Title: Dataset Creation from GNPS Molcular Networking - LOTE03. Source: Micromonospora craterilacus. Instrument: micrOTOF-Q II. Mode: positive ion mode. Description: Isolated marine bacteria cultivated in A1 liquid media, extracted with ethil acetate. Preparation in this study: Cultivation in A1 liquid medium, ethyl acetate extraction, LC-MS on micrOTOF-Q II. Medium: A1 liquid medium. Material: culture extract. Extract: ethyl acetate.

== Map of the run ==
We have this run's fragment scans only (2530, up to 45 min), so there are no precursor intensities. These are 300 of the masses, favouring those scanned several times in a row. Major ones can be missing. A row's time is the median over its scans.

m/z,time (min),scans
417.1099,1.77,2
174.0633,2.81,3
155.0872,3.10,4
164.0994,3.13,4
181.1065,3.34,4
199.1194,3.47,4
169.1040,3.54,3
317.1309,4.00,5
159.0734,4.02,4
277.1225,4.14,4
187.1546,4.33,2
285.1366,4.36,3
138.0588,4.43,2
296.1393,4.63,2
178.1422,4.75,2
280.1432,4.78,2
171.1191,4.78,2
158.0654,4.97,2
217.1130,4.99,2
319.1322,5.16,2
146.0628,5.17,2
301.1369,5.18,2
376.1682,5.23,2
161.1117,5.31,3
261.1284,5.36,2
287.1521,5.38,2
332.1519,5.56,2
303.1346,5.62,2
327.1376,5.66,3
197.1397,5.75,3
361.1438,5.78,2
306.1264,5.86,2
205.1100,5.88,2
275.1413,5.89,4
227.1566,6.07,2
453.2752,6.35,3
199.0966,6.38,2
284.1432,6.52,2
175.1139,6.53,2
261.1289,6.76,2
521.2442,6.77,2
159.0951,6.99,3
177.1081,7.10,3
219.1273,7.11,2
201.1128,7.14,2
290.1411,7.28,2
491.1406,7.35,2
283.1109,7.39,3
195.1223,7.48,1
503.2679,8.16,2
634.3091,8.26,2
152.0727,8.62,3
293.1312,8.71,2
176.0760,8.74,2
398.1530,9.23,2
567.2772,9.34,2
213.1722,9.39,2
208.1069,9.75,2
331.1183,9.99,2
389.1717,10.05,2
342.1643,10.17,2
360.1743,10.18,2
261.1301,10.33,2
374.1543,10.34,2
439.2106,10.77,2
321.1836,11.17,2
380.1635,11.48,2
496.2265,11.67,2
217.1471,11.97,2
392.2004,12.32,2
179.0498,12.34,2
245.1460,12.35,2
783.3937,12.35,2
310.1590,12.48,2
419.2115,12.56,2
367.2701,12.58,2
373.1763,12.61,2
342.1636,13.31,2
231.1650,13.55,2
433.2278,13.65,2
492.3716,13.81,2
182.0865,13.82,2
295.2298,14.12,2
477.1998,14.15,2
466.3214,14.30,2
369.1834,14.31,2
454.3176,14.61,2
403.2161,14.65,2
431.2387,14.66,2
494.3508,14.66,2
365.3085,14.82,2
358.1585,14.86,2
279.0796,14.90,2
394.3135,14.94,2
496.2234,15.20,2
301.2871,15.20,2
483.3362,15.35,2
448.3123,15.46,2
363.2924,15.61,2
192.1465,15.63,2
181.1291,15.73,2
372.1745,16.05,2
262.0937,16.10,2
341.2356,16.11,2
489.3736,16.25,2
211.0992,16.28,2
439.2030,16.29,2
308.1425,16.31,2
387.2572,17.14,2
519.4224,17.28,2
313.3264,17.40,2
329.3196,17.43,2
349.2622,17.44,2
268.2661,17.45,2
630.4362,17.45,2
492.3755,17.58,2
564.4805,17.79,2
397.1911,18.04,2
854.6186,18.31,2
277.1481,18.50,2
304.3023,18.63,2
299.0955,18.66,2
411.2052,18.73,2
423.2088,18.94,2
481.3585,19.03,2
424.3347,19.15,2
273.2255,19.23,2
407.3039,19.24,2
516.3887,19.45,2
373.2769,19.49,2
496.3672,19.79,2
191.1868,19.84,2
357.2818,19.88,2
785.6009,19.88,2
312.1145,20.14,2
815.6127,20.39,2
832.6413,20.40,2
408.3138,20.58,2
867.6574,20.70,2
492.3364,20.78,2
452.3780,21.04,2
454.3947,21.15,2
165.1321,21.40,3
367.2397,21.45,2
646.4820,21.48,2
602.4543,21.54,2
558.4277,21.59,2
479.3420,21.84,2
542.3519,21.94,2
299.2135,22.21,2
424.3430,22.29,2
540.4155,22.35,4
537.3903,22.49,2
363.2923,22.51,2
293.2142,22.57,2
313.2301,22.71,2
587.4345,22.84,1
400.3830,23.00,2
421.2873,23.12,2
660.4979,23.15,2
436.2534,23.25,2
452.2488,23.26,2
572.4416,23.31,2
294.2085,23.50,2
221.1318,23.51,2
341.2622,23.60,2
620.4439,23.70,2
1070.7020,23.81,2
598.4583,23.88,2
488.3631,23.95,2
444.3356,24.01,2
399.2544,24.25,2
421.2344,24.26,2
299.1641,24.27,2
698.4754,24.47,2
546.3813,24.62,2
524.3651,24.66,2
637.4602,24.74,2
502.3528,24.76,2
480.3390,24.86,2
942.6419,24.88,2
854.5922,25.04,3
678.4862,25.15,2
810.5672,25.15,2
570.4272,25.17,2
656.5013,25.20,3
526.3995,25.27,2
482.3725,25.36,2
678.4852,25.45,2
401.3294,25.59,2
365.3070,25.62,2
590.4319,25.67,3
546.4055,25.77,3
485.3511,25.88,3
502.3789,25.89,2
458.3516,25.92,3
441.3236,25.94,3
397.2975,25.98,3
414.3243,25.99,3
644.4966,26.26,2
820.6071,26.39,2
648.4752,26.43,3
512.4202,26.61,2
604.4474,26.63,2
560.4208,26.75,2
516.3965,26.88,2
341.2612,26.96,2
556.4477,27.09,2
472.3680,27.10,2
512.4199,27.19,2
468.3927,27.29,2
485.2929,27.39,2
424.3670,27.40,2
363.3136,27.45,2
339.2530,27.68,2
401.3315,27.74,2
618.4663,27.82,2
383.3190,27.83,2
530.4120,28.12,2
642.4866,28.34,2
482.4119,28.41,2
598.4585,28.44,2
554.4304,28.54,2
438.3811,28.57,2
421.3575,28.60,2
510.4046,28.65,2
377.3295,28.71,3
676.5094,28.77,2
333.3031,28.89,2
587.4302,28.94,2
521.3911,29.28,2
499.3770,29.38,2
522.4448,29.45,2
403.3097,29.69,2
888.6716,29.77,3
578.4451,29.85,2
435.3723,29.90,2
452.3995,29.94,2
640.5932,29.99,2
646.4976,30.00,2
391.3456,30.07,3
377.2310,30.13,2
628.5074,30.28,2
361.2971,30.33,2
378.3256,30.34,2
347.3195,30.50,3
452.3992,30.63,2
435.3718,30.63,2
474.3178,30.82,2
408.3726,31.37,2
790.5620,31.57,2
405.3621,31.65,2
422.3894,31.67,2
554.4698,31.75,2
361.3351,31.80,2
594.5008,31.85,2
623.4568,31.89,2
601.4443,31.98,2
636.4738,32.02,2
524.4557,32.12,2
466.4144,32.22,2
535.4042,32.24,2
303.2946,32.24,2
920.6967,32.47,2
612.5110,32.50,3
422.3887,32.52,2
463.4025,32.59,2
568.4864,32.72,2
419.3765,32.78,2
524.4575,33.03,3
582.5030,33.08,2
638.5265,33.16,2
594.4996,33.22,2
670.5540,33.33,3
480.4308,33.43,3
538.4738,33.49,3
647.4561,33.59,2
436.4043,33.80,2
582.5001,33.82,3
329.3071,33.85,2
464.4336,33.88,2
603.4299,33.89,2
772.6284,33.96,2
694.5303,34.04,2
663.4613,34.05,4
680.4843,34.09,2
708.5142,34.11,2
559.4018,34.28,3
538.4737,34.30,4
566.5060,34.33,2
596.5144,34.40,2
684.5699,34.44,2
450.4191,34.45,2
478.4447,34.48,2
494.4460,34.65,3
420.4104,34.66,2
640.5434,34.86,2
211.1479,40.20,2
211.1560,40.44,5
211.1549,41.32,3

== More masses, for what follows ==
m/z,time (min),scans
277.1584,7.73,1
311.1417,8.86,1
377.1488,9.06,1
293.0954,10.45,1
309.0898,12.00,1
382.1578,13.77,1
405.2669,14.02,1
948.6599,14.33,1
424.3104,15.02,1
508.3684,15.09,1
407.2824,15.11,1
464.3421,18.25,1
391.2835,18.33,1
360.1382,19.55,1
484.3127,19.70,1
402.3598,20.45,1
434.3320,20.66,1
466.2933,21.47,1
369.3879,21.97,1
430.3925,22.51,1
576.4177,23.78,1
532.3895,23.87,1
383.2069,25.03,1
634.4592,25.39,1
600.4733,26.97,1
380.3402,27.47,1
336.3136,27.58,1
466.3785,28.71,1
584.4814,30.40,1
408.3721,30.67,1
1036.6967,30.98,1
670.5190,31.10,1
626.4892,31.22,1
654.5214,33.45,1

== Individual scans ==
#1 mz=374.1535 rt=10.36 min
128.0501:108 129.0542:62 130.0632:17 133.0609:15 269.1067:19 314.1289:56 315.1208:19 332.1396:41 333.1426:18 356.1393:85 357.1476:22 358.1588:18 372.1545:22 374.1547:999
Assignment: Tentatively N-acetylciprofloxacin, CC(=O)N1CCN(c2cc3c(cc2F)c(=O)c(C(=O)O)cn3C2CC2)CC1 (C19H20FN3O4, [M+H]+). Likely class: Quinolines and derivatives.
Assigned peaks:
- 129.0542 C6H9O3+
- 133.0609 C4H9N2O3+
- 314.1289 C17H17FN3O2+
- 332.1396 C17H19FN3O3+
- 356.1393 C19H19FN3O3+
- 374.1547 C19H21FN3O4+ precursor
Candidates for C19H20FN3O4 [M+H]+, with the chance of each:
- N-acetylciprofloxacin, CC(=O)N1CCN(c2cc3c(cc2F)c(=O)c(C(=O)O)cn3C2CC2)CC1: 68%
- none of these: 32%

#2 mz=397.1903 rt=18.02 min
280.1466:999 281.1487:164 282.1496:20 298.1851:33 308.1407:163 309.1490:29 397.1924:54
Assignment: [M+H]+ of C21H24N4O4; a weak lead is CC(C)CC(NC(=O)c1cc2c(cn1)[nH]c1ccccc12)C(=O)NC(C)C(=O)O or something close to it. Likely class: Carboxylic acids and derivatives.
Assigned peaks:
- 280.1466 C17H18N3O+
- 308.1407 C18H18N3O2+
Candidates for C21H24N4O4 [M+H]+, with the chance of each:
- CC(C)CC(NC(=O)c1cc2c(cn1)[nH]c1ccccc12)C(=O)NC(C)C(=O)O: 18%
- CCC(C)C(NC(=O)c1cc2c(cn1)[nH]c1ccccc12)C(=O)NC(C)C(=O)O: 11%
- none of these: 71%

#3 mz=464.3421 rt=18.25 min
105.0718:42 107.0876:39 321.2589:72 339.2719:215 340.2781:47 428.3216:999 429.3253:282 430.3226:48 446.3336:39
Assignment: Likely CC(CCC(=O)NCCC(=O)O)C1CCC2C3CCC4CC(O)CCC4(C)C3CC(O)C12C or a close isomer (C27H45NO5, [M+H]+). Likely class: Steroids and steroid derivatives.
Assigned peaks:
- 105.0718 C8H9+
- 321.2589 C24H33+
- 339.2719 C24H35O+
- 428.3216 C27H42NO3+

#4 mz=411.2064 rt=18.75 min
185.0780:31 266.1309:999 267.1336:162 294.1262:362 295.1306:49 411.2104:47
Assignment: Likely CC(C)C(NC(=O)C(NC(=O)c1cc2c(cn1)[nH]c1ccccc12)C(C)C)C(=O)O or a close isomer (C22H26N4O4, [M+H]+). Likely class: Carboxylic acids and derivatives.
Assigned peaks:
- 266.1309 C16H16N3O+
- 294.1262 C17H16N3O2+

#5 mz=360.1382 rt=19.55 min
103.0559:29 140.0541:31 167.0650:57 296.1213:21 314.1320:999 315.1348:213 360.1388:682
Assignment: Tentatively O=C(NC(Cc1ccccc1)C(=O)O)c1nccc2c1[nH]c1ccccc12 (C21H17N3O3, [M+H]+). Likely class: Carboxylic acids and derivatives.
Assigned peaks:
- 314.1320 C20H16N3O+
- 360.1388 C21H18N3O3+ precursor
Candidates for C21H17N3O3 [M+H]+, with the chance of each:
- O=C(NC(Cc1ccccc1)C(=O)O)c1nccc2c1[nH]c1ccccc12: 65%
- O=C(NC(Cc1ccccc1)C(=O)O)c1cc2c(cn1)[nH]c1ccccc12: 4%
- none of these: 31%

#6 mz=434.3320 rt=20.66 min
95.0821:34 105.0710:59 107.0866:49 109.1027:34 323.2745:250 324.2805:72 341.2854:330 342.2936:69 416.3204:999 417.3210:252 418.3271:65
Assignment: [M+H]+ of C26H43NO4: Glycolithocholic acid, CC(CCC(=O)NCC(=O)O)C1CCC2C3CCC4CC(O)CCC4(C)C3CCC12C, or an isomer much like it. Likely class: Steroids and steroid derivatives.
Assigned peaks:
- 105.0710 C8H9+
- 107.0866 C8H11+
- 323.2745 C24H35+
- 341.2854 C24H37O+
- 416.3204 C26H42NO3+
Candidates for C26H43NO4 [M+H]+, with the chance of each:
- Glycolithocholic acid, CC(CCC(=O)NCC(=O)O)C1CCC2C3CCC4CC(O)CCC4(C)C3CCC12C: 44%
- none of these: 56%

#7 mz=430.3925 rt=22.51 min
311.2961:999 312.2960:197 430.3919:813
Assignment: [M]+ of C25H52NO4; a weak lead is bis(2-hydroxyethyl)-methyl-(2-octadecanoyloxyethyl)azanium, CCCCCCCCCCCCCCCCCC(=O)OCC[N+](C)(CCO)CCO or something close to it.
Assigned peaks:
- 311.2961 C20H39O2+
- 430.3919 C25H52NO4+ precursor

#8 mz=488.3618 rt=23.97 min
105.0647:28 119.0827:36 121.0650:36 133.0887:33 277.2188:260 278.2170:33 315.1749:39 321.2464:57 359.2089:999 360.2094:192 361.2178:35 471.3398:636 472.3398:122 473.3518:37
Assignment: [M+NH4]+ of C26H46O7, probably CC(C)(C)CC(C)(C)c1ccc(OCCOCCOCCOCCOCCOCCO)cc1. A better scan would help confirm this.
Assigned peaks:
- 359.2089 C18H31O7+ from *c1ccc(OCCOCCOCCOCCOCCOCCO)cc1
Candidates for C26H46O7 [M+NH4]+, with the chance of each:
- CC(C)(C)CC(C)(C)c1ccc(OCCOCCOCCOCCOCCOCCO)cc1: 70%
- none of these: 30%

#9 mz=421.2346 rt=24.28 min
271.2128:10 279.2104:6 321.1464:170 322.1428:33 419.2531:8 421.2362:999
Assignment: C18H39O7P, seen as [M+Na]+; assigned to Tri(butoxyethyl)phosphate, CCCCOCCOP(=O)(OCCOCCCC)OCCOCCCC.
Assigned peaks:
- 321.1464 C12H27NaO6P+
- 421.2362 C18H39NaO7P+ precursor
Candidates for C18H39O7P [M+Na]+, with the chance of each:
- Tri(butoxyethyl)phosphate, CCCCOCCOP(=O)(OCCOCCCC)OCCOCCCC: 92%
- none of these: 8%

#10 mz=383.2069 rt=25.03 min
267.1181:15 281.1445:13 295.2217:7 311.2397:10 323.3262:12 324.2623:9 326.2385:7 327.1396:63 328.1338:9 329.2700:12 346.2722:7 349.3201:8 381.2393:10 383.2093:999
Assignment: Tentatively Tributyl citrate, CCCCOC(=O)CC(O)(CC(=O)OCCCC)C(=O)OCCCC (C18H32O7, [M+Na]+).

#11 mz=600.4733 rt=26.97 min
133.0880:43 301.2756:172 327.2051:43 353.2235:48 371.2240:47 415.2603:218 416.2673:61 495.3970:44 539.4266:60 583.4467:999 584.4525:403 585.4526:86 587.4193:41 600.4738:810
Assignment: Likely Polidocanol, CCCCCCCCCCCCOCCOCCOCCOCCOCCOCCOCCOCCOCCO or a close isomer (C30H62O10, [M+NH4]+).
Assigned peaks:
- 301.2756 C18H37O3+
- 371.2240 C16H35O9+
- 583.4467 C30H63O10+
- 600.4738 C30H66NO10+ precursor

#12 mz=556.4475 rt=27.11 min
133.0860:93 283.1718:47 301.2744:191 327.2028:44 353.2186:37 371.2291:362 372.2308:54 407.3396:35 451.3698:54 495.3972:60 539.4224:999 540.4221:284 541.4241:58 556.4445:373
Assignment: [M+NH4]+ of C28H58O9; a weak lead is Octaethylene glycol monododecyl ether, CCCCCCCCCCCCOCCOCCOCCOCCOCCOCCOCCOCCO or something close to it. Likely class: Organooxygen compounds.
Assigned peaks:
- 133.0860 C6H13O3+
- 301.2744 C18H37O3+
- 327.2028 C14H31O8+
- 371.2291 C16H35O9+
- 539.4224 C28H59O9+
- 556.4445 C28H62NO9+ precursor

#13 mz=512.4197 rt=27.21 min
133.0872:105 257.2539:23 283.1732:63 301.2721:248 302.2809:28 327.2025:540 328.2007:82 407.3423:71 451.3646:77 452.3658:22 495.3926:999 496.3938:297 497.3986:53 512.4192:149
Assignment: [M+NH4]+ of C26H54O8; a weak lead is Dodecylheptaglycol, CCCCCCCCCCCCOCCOCCOCCOCCOCCOCCOCCO or something close to it. Likely class: Organooxygen compounds.
Assigned peaks:
- 133.0872 C6H13O3+
- 283.1732 C12H27O7+
- 327.2025 C14H31O8+
- 328.2007 C13H30NO8+
- 451.3646 C24H51O7+
- 495.3926 C26H55O8+
- 512.4192 C26H58NO8+ precursor

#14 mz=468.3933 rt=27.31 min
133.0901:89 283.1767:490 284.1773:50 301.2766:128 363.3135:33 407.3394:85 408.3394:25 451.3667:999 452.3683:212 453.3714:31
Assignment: [M+NH4]+ of C24H50O7; a weak lead is Hexaethylene glycol monododecyl ether, CCCCCCCCCCCCOCCOCCOCCOCCOCCOCCO or something close to it. Likely class: Organooxygen compounds.
Assigned peaks:
- 283.1767 C12H27O7+
- 407.3394 C22H47O6+
- 451.3667 C24H51O7+

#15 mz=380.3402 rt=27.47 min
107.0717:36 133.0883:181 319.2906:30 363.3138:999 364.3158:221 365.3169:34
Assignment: Likely 3,6,9,12-Tetraoxatetracosan-1-ol, CCCCCCCCCCCCOCCOCCOCCOCCO or a close isomer (C20H42O5, [M+NH4]+). Likely class: Organooxygen compounds.
Assigned peaks:
- 363.3138 C20H43O5+

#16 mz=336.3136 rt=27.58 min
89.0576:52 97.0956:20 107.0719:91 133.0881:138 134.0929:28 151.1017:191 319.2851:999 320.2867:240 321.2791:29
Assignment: Likely Triethylene Glycol Monododecyl Ether, CCCCCCCCCCCCOCCOCCOCCO or a close isomer (C18H38O4, [M+NH4]+). Likely class: Organooxygen compounds.
Assigned peaks:
- 107.0719 C4H11O3+
- 319.2851 C18H39O4+

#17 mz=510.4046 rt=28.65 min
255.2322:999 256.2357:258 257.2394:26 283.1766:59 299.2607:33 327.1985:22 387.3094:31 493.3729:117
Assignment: [M+NH4]+ of C26H52O8; a weak lead is CCCCCCCCCCCCCC(=O)OCCOCCOCCOCCOCCOCCO or something close to it. Likely class: Fatty Acyls.
Assigned peaks:
- 255.2322 C16H31O2+
- 283.1766 C12H27O7+
- 493.3729 C26H53O8+

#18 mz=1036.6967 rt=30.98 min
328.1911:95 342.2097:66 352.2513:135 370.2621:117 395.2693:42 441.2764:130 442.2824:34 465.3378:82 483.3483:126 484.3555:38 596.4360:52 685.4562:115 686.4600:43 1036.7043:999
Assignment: [M+H]+ of C53H93N7O13; a weak lead is Pumilacidin B, CC(C)CCCCCCCCCC1CC(=O)NC(CCC(=O)O)C(=O)NC(CC(C)C)C(=O)NC(CC(C)C)C(=O)NC(CC(C)C)C(=O)NC(CC(=O)O)C(=O)NC(CC(C)C)C(=O)NC(C(C)C)C(=O)O1 or something close to it.

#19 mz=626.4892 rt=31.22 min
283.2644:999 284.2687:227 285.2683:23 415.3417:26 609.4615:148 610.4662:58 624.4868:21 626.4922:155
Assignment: Likely CCCCCCCCCCCCCCCC(=O)OCCOCCOCCOCCOCCOCCOCCOCCO or a close isomer (C32H64O10, [M+NH4]+).
Assigned peaks:
- 283.2644 C18H35O2+
- 609.4615 C32H65O10+

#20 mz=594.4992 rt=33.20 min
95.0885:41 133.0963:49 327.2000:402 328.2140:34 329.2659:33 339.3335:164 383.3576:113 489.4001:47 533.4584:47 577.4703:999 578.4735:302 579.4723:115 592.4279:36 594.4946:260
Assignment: [M+NH4]+ of C32H64O8; a weak lead is CCCCCCCCC=CCCCCCCCCOCCOCCOCCOCCOCCOCCOCCO or something close to it.
Assigned peaks:
- 327.2000 C14H31O8+
- 577.4703 C32H65O8+
- 594.4946 C32H68NO8+ precursor

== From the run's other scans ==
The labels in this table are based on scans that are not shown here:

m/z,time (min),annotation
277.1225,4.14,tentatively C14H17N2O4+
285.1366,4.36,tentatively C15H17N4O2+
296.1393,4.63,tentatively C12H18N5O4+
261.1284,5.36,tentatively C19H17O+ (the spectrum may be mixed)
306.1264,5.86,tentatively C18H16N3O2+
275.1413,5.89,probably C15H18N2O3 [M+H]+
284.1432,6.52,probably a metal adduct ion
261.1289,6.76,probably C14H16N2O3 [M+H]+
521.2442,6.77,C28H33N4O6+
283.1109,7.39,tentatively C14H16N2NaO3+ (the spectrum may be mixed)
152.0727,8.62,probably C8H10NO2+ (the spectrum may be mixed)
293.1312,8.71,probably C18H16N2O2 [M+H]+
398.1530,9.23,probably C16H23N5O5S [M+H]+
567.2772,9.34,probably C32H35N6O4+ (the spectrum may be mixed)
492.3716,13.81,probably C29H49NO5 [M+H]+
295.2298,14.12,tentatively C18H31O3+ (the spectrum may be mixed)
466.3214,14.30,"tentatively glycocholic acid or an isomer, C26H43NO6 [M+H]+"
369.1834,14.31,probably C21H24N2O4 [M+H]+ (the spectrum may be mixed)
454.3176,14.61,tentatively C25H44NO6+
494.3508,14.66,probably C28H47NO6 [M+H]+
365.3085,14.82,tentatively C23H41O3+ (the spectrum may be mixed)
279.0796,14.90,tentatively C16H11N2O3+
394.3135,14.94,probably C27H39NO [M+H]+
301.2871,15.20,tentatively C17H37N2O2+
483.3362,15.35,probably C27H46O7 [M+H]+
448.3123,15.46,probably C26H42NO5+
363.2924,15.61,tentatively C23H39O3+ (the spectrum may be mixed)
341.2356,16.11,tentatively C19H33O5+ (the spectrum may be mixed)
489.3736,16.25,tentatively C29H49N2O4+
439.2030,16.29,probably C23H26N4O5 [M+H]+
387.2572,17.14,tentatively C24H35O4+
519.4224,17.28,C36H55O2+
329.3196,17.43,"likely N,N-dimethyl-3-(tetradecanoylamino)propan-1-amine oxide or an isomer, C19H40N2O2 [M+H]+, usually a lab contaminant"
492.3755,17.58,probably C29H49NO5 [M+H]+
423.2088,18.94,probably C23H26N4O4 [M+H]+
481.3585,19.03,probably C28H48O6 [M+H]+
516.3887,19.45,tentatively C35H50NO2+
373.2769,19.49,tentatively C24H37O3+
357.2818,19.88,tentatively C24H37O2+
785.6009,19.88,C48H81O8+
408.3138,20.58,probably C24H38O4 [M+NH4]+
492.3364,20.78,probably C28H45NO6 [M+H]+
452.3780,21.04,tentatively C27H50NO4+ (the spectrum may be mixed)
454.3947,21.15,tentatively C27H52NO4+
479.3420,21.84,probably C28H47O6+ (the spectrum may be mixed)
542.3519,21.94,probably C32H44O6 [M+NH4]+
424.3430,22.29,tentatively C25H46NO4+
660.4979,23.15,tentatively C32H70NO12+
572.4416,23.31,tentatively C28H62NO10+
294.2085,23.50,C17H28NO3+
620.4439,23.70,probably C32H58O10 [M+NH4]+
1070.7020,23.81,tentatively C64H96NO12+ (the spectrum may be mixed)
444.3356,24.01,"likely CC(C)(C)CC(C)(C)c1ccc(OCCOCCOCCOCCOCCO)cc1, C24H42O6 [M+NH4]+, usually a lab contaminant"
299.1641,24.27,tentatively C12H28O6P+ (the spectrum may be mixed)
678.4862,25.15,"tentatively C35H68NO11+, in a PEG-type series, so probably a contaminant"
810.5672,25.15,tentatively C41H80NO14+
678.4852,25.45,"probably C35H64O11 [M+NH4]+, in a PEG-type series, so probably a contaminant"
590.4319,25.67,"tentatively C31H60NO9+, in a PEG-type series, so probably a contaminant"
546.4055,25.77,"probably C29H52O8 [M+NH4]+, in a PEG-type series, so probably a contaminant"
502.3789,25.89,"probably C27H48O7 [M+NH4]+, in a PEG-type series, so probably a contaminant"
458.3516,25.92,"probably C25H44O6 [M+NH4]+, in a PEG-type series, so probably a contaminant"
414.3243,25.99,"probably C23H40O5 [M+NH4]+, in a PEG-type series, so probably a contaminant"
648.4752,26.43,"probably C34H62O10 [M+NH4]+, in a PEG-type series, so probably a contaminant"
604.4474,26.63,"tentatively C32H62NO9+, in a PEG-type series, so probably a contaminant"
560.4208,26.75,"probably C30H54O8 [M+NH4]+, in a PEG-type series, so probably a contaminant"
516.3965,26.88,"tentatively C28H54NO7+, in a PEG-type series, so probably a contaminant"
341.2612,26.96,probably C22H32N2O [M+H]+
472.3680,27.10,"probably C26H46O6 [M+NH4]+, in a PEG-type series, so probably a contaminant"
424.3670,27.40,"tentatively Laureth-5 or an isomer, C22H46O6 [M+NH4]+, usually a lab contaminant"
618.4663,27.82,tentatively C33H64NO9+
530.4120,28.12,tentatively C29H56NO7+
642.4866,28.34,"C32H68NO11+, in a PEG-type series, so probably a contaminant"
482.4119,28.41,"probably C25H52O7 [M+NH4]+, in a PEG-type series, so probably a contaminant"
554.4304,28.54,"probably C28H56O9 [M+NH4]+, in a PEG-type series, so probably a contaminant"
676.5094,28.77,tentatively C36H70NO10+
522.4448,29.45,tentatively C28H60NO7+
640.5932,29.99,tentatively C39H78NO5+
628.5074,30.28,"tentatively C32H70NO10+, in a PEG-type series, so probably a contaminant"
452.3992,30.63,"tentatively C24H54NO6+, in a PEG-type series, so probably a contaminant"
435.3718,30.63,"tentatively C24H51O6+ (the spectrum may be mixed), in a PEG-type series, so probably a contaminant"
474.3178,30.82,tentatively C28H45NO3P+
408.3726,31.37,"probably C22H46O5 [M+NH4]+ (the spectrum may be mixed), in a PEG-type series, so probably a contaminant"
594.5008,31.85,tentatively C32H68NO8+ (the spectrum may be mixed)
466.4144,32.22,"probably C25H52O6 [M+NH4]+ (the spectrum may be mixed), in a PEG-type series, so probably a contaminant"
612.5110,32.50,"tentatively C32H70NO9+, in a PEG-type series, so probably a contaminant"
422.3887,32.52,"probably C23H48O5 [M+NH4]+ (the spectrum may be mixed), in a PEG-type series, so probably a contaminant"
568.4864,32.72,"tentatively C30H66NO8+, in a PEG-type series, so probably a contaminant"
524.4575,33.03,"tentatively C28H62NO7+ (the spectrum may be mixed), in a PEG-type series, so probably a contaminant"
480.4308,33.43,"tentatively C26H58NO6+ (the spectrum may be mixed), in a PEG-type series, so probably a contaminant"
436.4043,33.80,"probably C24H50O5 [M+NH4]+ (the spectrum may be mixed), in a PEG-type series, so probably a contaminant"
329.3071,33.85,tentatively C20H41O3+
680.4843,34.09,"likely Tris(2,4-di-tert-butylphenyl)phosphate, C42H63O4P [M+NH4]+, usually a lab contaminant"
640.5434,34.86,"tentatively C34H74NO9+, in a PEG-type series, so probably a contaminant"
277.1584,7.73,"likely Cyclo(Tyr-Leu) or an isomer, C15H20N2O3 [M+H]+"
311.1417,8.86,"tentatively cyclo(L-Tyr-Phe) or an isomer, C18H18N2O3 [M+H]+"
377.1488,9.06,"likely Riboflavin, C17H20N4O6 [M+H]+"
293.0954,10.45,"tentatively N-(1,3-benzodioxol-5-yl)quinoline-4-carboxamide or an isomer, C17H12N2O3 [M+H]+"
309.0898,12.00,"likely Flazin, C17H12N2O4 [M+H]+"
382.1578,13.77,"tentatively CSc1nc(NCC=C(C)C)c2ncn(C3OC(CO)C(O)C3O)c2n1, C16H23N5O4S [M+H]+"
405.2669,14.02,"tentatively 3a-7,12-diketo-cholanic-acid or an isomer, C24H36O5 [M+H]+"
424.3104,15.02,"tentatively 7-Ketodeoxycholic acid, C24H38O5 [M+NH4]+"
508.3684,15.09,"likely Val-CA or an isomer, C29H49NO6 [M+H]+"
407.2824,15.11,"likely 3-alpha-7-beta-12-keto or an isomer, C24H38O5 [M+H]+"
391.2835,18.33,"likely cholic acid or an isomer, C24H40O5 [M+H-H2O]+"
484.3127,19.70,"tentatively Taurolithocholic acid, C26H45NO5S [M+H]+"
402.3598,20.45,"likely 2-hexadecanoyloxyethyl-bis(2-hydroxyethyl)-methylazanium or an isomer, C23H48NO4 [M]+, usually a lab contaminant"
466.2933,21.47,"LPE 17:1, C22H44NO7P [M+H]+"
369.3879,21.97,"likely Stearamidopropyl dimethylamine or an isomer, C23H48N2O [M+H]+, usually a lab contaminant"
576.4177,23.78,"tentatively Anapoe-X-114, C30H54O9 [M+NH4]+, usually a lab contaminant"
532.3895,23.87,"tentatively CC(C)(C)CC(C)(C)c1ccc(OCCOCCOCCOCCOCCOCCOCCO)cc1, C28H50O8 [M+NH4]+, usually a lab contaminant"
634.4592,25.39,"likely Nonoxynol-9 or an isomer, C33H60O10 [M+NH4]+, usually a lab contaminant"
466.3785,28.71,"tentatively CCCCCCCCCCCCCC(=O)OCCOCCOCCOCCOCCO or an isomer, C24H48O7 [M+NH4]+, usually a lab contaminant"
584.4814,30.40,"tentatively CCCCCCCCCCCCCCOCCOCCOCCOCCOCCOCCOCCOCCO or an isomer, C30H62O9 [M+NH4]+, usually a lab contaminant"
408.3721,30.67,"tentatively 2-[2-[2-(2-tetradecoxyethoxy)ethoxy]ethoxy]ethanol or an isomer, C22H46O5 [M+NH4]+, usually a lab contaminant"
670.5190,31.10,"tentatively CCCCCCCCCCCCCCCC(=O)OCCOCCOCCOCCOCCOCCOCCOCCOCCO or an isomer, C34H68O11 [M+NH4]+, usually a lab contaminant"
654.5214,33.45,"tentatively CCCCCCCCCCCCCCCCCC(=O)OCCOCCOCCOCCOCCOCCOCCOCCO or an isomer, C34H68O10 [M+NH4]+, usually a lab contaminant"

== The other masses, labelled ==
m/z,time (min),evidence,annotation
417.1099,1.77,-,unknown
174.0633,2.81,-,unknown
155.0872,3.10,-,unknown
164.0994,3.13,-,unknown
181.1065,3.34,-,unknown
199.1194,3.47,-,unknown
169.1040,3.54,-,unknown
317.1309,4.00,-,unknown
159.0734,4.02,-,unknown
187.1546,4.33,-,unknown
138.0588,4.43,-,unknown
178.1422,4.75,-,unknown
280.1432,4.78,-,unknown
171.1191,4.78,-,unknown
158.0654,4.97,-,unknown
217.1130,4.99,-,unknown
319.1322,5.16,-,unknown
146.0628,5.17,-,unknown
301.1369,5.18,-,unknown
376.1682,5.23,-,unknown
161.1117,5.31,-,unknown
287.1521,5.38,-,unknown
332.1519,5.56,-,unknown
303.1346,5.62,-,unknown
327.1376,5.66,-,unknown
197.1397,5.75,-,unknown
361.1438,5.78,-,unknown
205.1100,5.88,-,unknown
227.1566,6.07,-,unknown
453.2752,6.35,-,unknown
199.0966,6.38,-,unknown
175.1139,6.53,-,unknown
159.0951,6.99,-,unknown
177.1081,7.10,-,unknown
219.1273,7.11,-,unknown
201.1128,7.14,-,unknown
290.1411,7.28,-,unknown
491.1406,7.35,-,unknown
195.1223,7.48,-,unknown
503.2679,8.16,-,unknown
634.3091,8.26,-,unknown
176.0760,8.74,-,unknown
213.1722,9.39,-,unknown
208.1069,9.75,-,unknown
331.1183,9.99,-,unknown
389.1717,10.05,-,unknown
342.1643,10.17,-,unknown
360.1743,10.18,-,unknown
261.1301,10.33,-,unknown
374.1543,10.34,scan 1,"tentatively N-acetylciprofloxacin, C19H20FN3O4 [M+H]+"
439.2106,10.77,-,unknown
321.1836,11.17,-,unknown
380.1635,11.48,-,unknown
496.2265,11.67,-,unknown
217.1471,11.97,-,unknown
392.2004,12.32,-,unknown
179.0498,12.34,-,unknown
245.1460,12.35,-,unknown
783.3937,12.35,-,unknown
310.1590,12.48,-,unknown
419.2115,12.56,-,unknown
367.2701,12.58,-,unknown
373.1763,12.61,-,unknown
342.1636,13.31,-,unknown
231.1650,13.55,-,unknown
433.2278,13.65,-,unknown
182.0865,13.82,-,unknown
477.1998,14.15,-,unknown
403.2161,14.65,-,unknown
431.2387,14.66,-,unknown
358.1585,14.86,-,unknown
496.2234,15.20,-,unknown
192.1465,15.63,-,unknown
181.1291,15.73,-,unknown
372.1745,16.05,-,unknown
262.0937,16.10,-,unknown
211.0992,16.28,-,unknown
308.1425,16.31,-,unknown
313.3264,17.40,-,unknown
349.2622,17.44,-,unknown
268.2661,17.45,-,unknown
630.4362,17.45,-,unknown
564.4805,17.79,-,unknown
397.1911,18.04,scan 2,"tentatively CC(C)CC(NC(=O)c1cc2c(cn1)[nH]c1ccccc12)C(=O)NC(C)C(=O)O or an isomer, C21H24N4O4 [M+H]+"
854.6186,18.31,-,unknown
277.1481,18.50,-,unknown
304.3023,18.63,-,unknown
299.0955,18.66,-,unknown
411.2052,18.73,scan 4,"likely CC(C)C(NC(=O)C(NC(=O)c1cc2c(cn1)[nH]c1ccccc12)C(C)C)C(=O)O or an isomer, C22H26N4O4 [M+H]+"
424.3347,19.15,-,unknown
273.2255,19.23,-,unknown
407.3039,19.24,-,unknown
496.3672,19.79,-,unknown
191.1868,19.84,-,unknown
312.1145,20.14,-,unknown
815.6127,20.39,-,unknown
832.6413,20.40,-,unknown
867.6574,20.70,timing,probably [2M+H]+ of the molecule that gives 434.3320 (Glycolithocholic acid or an isomer)
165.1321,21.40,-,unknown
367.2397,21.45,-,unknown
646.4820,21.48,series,"probably an ethoxylated polymer, in a series 44.026 Da apart in neutral mass"
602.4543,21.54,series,"probably an ethoxylated polymer, in a series 44.026 Da apart in neutral mass"
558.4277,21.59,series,"probably an ethoxylated polymer, in a series 44.026 Da apart in neutral mass"
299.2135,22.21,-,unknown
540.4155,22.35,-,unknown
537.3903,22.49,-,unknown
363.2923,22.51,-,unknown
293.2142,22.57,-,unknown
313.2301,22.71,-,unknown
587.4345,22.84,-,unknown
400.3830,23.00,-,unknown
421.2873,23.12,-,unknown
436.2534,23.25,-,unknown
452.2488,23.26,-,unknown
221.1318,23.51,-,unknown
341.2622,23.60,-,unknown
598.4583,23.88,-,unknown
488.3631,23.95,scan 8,"likely CC(C)(C)CC(C)(C)c1ccc(OCCOCCOCCOCCOCCOCCO)cc1, C26H46O7 [M+NH4]+, usually a lab contaminant"
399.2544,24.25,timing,"probably [M+H]+ of the molecule that gives 421.2344 (Tri(butoxyethyl)phosphate), usually a lab contaminant"
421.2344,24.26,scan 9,"Tri(butoxyethyl)phosphate, C18H39O7P [M+Na]+, usually a lab contaminant"
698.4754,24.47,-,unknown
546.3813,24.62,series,"probably an ethoxylated polymer, in a series 44.026 Da apart in neutral mass"
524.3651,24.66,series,"probably an ethoxylated polymer, in a series 44.026 Da apart in neutral mass"
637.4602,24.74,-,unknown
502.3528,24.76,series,"probably an ethoxylated polymer, in a series 44.026 Da apart in neutral mass"
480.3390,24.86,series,"probably an ethoxylated polymer, in a series 44.026 Da apart in neutral mass"
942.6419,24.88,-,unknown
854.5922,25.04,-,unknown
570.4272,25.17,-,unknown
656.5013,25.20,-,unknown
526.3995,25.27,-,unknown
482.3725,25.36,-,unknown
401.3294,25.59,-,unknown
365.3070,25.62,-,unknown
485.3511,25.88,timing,"probably [M+H]+ of the molecule that gives 502.3789 (C27H48O7), in a PEG-type series, so probably a contaminant"
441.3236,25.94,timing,"probably [M+H]+ of the molecule that gives 458.3516 (C25H44O6), in a PEG-type series, so probably a contaminant"
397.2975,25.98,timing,"probably [M+H]+ of the molecule that gives 414.3243 (C23H40O5), in a PEG-type series, so probably a contaminant"
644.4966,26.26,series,"probably an ethoxylated polymer, in a series 44.026 Da apart in neutral mass"
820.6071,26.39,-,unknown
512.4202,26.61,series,"probably an ethoxylated polymer, in a series 44.026 Da apart in neutral mass"
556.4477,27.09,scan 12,"tentatively Octaethylene glycol monododecyl ether or an isomer, C28H58O9 [M+NH4]+, usually a lab contaminant"
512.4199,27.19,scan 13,"tentatively Dodecylheptaglycol or an isomer, C26H54O8 [M+NH4]+, usually a lab contaminant"
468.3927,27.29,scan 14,"tentatively Hexaethylene glycol monododecyl ether or an isomer, C24H50O7 [M+NH4]+, usually a lab contaminant"
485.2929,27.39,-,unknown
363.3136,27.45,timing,"probably [M+H]+ of the molecule that gives 380.3402 (likely 3,6,9,12-Tetraoxatetracosan-1-ol or an isomer), usually a lab contaminant"
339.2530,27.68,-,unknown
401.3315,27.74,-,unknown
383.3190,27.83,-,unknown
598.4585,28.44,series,"probably an ethoxylated polymer, in a series 44.026 Da apart in neutral mass"
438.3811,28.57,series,"probably an ethoxylated polymer, in a series 44.026 Da apart in neutral mass"
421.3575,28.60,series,"probably an ethoxylated polymer, in a series 44.026 Da apart in neutral mass"
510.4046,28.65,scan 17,"tentatively CCCCCCCCCCCCCC(=O)OCCOCCOCCOCCOCCOCCO or an isomer, C26H52O8 [M+NH4]+, usually a lab contaminant"
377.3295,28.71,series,"probably an ethoxylated polymer, in a series 44.026 Da apart in neutral mass"
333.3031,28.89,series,"probably an ethoxylated polymer, in a series 44.026 Da apart in neutral mass"
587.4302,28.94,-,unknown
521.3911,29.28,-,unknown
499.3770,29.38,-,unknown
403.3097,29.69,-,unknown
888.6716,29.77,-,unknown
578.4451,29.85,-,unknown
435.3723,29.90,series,"probably an ethoxylated polymer, in a series 44.026 Da apart in neutral mass"
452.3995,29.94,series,"probably an ethoxylated polymer, in a series 44.026 Da apart in neutral mass"
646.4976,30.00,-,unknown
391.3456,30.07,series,"probably an ethoxylated polymer, in a series 44.026 Da apart in neutral mass"
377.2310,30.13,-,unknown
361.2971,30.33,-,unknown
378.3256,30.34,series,"probably an ethoxylated polymer, in a series 44.026 Da apart in neutral mass"
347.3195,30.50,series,"probably an ethoxylated polymer, in a series 44.026 Da apart in neutral mass"
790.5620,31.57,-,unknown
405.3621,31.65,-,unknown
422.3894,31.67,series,"probably an ethoxylated polymer, in a series 44.026 Da apart in neutral mass"
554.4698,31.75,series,"probably an ethoxylated polymer, in a series 44.026 Da apart in neutral mass"
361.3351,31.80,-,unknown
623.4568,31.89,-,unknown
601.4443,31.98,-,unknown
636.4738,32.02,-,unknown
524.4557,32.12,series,"probably an ethoxylated polymer, in a series 44.026 Da apart in neutral mass"
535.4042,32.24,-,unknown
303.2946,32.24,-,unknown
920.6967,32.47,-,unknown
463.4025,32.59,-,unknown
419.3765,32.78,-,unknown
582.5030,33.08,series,"probably an ethoxylated polymer, in a series 44.026 Da apart in neutral mass"
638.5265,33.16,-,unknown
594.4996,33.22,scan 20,"tentatively CCCCCCCCC=CCCCCCCCCOCCOCCOCCOCCOCCOCCOCCO or an isomer, C32H64O8 [M+NH4]+, usually a lab contaminant"
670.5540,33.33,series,"probably an ethoxylated polymer, in a series 44.026 Da apart in neutral mass"
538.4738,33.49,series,"probably an ethoxylated polymer, in a series 44.026 Da apart in neutral mass"
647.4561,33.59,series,"probably an ethoxylated polymer, in a series 44.026 Da apart in neutral mass"
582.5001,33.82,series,"probably an ethoxylated polymer, in a series 44.026 Da apart in neutral mass"
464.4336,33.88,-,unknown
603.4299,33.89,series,"probably an ethoxylated polymer, in a series 44.026 Da apart in neutral mass"
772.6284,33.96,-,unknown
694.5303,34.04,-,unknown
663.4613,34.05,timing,"probably [M+H]+ of the molecule that gives 680.4843 (likely Tris(2,4-di-tert-butylphenyl)phosphate), usually a lab contaminant"
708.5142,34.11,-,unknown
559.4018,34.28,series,"probably an ethoxylated polymer, in a series 44.026 Da apart in neutral mass"
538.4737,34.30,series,"probably an ethoxylated polymer, in a series 44.026 Da apart in neutral mass"
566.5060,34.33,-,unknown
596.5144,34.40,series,"probably an ethoxylated polymer, in a series 44.026 Da apart in neutral mass"
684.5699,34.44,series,"probably an ethoxylated polymer, in a series 44.026 Da apart in neutral mass"
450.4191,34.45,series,"probably an ethoxylated polymer, in a series 44.026 Da apart in neutral mass"
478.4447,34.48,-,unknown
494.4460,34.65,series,"probably an ethoxylated polymer, in a series 44.026 Da apart in neutral mass"
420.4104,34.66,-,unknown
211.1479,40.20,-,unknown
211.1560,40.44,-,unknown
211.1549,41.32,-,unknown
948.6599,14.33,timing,probably [2M+NH4]+ of the molecule that gives 466.3214 (tentatively glycocholic acid or an isomer)
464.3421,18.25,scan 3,"likely CC(CCC(=O)NCCC(=O)O)C1CCC2C3CCC4CC(O)CCC4(C)C3CC(O)C12C or an isomer, C27H45NO5 [M+H]+"
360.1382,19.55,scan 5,"tentatively O=C(NC(Cc1ccccc1)C(=O)O)c1nccc2c1[nH]c1ccccc12, C21H17N3O3 [M+H]+"
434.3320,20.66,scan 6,"Glycolithocholic acid or an isomer, C26H43NO4 [M+H]+"
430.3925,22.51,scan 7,"tentatively bis(2-hydroxyethyl)-methyl-(2-octadecanoyloxyethyl)azanium or an isomer, C25H52NO4 [M]+, usually a lab contaminant"
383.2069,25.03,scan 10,"tentatively Tributyl citrate, C18H32O7 [M+Na]+, usually a lab contaminant"
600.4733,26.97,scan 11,"likely Polidocanol or an isomer, C30H62O10 [M+NH4]+, usually a lab contaminant"
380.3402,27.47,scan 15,"likely 3,6,9,12-Tetraoxatetracosan-1-ol or an isomer, C20H42O5 [M+NH4]+, usually a lab contaminant"
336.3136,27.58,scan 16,"likely Triethylene Glycol Monododecyl Ether or an isomer, C18H38O4 [M+NH4]+, usually a lab contaminant"
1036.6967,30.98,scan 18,"tentatively Pumilacidin B or an isomer, C53H93N7O13 [M+H]+"
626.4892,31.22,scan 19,"likely CCCCCCCCCCCCCCCC(=O)OCCOCCOCCOCCOCCOCCOCCOCCO or an isomer, C32H64O10 [M+NH4]+, usually a lab contaminant"

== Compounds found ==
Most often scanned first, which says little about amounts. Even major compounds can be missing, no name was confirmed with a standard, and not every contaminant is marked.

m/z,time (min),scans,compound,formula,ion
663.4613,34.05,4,"likely Tris(2,4-di-tert-butylphenyl)phosphate, usually a lab contaminant",C42H63O4P,probably [M+H]+
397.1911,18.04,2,tentatively CC(C)CC(NC(=O)c1cc2c(cn1)[nH]c1ccccc12)C(=O)NC(C)C(=O)O or an isomer,C21H24N4O4,[M+H]+
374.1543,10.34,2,tentatively N-acetylciprofloxacin,C19H20FN3O4,[M+H]+
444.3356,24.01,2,"likely CC(C)(C)CC(C)(C)c1ccc(OCCOCCOCCOCCOCCO)cc1, usually a lab contaminant",C24H42O6,[M+NH4]+
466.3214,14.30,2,tentatively glycocholic acid or an isomer,C26H43NO6,[M+H]+
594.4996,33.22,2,"tentatively CCCCCCCCC=CCCCCCCCCOCCOCCOCCOCCOCCOCCOCCO or an isomer, usually a lab contaminant",C32H64O8,[M+NH4]+
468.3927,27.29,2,"tentatively Hexaethylene glycol monododecyl ether or an isomer, usually a lab contaminant",C24H50O7,[M+NH4]+
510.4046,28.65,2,"tentatively CCCCCCCCCCCCCC(=O)OCCOCCOCCOCCOCCOCCO or an isomer, usually a lab contaminant",C26H52O8,[M+NH4]+
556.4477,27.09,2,"tentatively Octaethylene glycol monododecyl ether or an isomer, usually a lab contaminant",C28H58O9,[M+NH4]+
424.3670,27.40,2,"tentatively Laureth-5 or an isomer, usually a lab contaminant",C22H46O6,[M+NH4]+
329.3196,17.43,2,"likely N,N-dimethyl-3-(tetradecanoylamino)propan-1-amine oxide or an isomer, usually a lab contaminant",C19H40N2O2,[M+H]+
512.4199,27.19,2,"tentatively Dodecylheptaglycol or an isomer, usually a lab contaminant",C26H54O8,[M+NH4]+
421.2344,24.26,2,"Tri(butoxyethyl)phosphate, usually a lab contaminant",C18H39O7P,[M+Na]+
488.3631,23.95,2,"likely CC(C)(C)CC(C)(C)c1ccc(OCCOCCOCCOCCOCCOCCO)cc1, usually a lab contaminant",C26H46O7,[M+NH4]+
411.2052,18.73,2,likely CC(C)C(NC(=O)C(NC(=O)c1cc2c(cn1)[nH]c1ccccc12)C(C)C)C(=O)O or an isomer,C22H26N4O4,[M+H]+
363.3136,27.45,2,"likely 3,6,9,12-Tetraoxatetracosan-1-ol or an isomer, usually a lab contaminant",C20H42O5,probably [M+H]+
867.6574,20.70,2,Glycolithocholic acid or an isomer,C26H43NO4,probably [2M+H]+
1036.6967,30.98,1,tentatively Pumilacidin B or an isomer,C53H93N7O13,[M+H]+
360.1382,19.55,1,tentatively O=C(NC(Cc1ccccc1)C(=O)O)c1nccc2c1[nH]c1ccccc12,C21H17N3O3,[M+H]+
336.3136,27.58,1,"likely Triethylene Glycol Monododecyl Ether or an isomer, usually a lab contaminant",C18H38O4,[M+NH4]+
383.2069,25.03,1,"tentatively Tributyl citrate, usually a lab contaminant",C18H32O7,[M+Na]+
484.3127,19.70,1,tentatively Taurolithocholic acid,C26H45NO5S,[M+H]+
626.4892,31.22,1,"likely CCCCCCCCCCCCCCCC(=O)OCCOCCOCCOCCOCCOCCOCCOCCO or an isomer, usually a lab contaminant",C32H64O10,[M+NH4]+
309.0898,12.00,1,likely Flazin,C17H12N2O4,[M+H]+
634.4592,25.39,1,"likely Nonoxynol-9 or an isomer, usually a lab contaminant",C33H60O10,[M+NH4]+
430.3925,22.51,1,"tentatively bis(2-hydroxyethyl)-methyl-(2-octadecanoyloxyethyl)azanium or an isomer, usually a lab contaminant",C25H52NO4,[M]+
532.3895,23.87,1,"tentatively CC(C)(C)CC(C)(C)c1ccc(OCCOCCOCCOCCOCCOCCOCCO)cc1, usually a lab contaminant",C28H50O8,[M+NH4]+
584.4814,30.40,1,"tentatively CCCCCCCCCCCCCCOCCOCCOCCOCCOCCOCCOCCOCCO or an isomer, usually a lab contaminant",C30H62O9,[M+NH4]+
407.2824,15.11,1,likely 3-alpha-7-beta-12-keto or an isomer,C24H38O5,[M+H]+
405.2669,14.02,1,"tentatively 3a-7,12-diketo-cholanic-acid or an isomer",C24H36O5,[M+H]+
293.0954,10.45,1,"tentatively N-(1,3-benzodioxol-5-yl)quinoline-4-carboxamide or an isomer",C17H12N2O3,[M+H]+
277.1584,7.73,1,likely Cyclo(Tyr-Leu) or an isomer,C15H20N2O3,[M+H]+
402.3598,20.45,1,"likely 2-hexadecanoyloxyethyl-bis(2-hydroxyethyl)-methylazanium or an isomer, usually a lab contaminant",C23H48NO4,[M]+
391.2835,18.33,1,likely cholic acid or an isomer,C24H40O5,[M+H-H2O]+
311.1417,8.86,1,tentatively cyclo(L-Tyr-Phe) or an isomer,C18H18N2O3,[M+H]+
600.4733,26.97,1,"likely Polidocanol or an isomer, usually a lab contaminant",C30H62O10,[M+NH4]+
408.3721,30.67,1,"tentatively 2-[2-[2-(2-tetradecoxyethoxy)ethoxy]ethoxy]ethanol or an isomer, usually a lab contaminant",C22H46O5,[M+NH4]+
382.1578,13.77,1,tentatively CSc1nc(NCC=C(C)C)c2ncn(C3OC(CO)C(O)C3O)c2n1,C16H23N5O4S,[M+H]+
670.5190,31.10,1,"tentatively CCCCCCCCCCCCCCCC(=O)OCCOCCOCCOCCOCCOCCOCCOCCOCCO or an isomer, usually a lab contaminant",C34H68O11,[M+NH4]+
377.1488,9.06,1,likely Riboflavin,C17H20N4O6,[M+H]+
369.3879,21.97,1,"likely Stearamidopropyl dimethylamine or an isomer, usually a lab contaminant",C23H48N2O,[M+H]+
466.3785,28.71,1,"tentatively CCCCCCCCCCCCCC(=O)OCCOCCOCCOCCOCCO or an isomer, usually a lab contaminant",C24H48O7,[M+NH4]+
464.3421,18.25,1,likely CC(CCC(=O)NCCC(=O)O)C1CCC2C3CCC4CC(O)CCC4(C)C3CC(O)C12C or an isomer,C27H45NO5,[M+H]+
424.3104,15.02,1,tentatively 7-Ketodeoxycholic acid,C24H38O5,[M+NH4]+
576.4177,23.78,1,"tentatively Anapoe-X-114, usually a lab contaminant",C30H54O9,[M+NH4]+
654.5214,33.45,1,"tentatively CCCCCCCCCCCCCCCCCC(=O)OCCOCCOCCOCCOCCOCCOCCOCCO or an isomer, usually a lab contaminant",C34H68O10,[M+NH4]+
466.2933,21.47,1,LPE 17:1,C22H44NO7P,[M+H]+
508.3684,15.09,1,likely Val-CA or an isomer,C29H49NO6,[M+H]+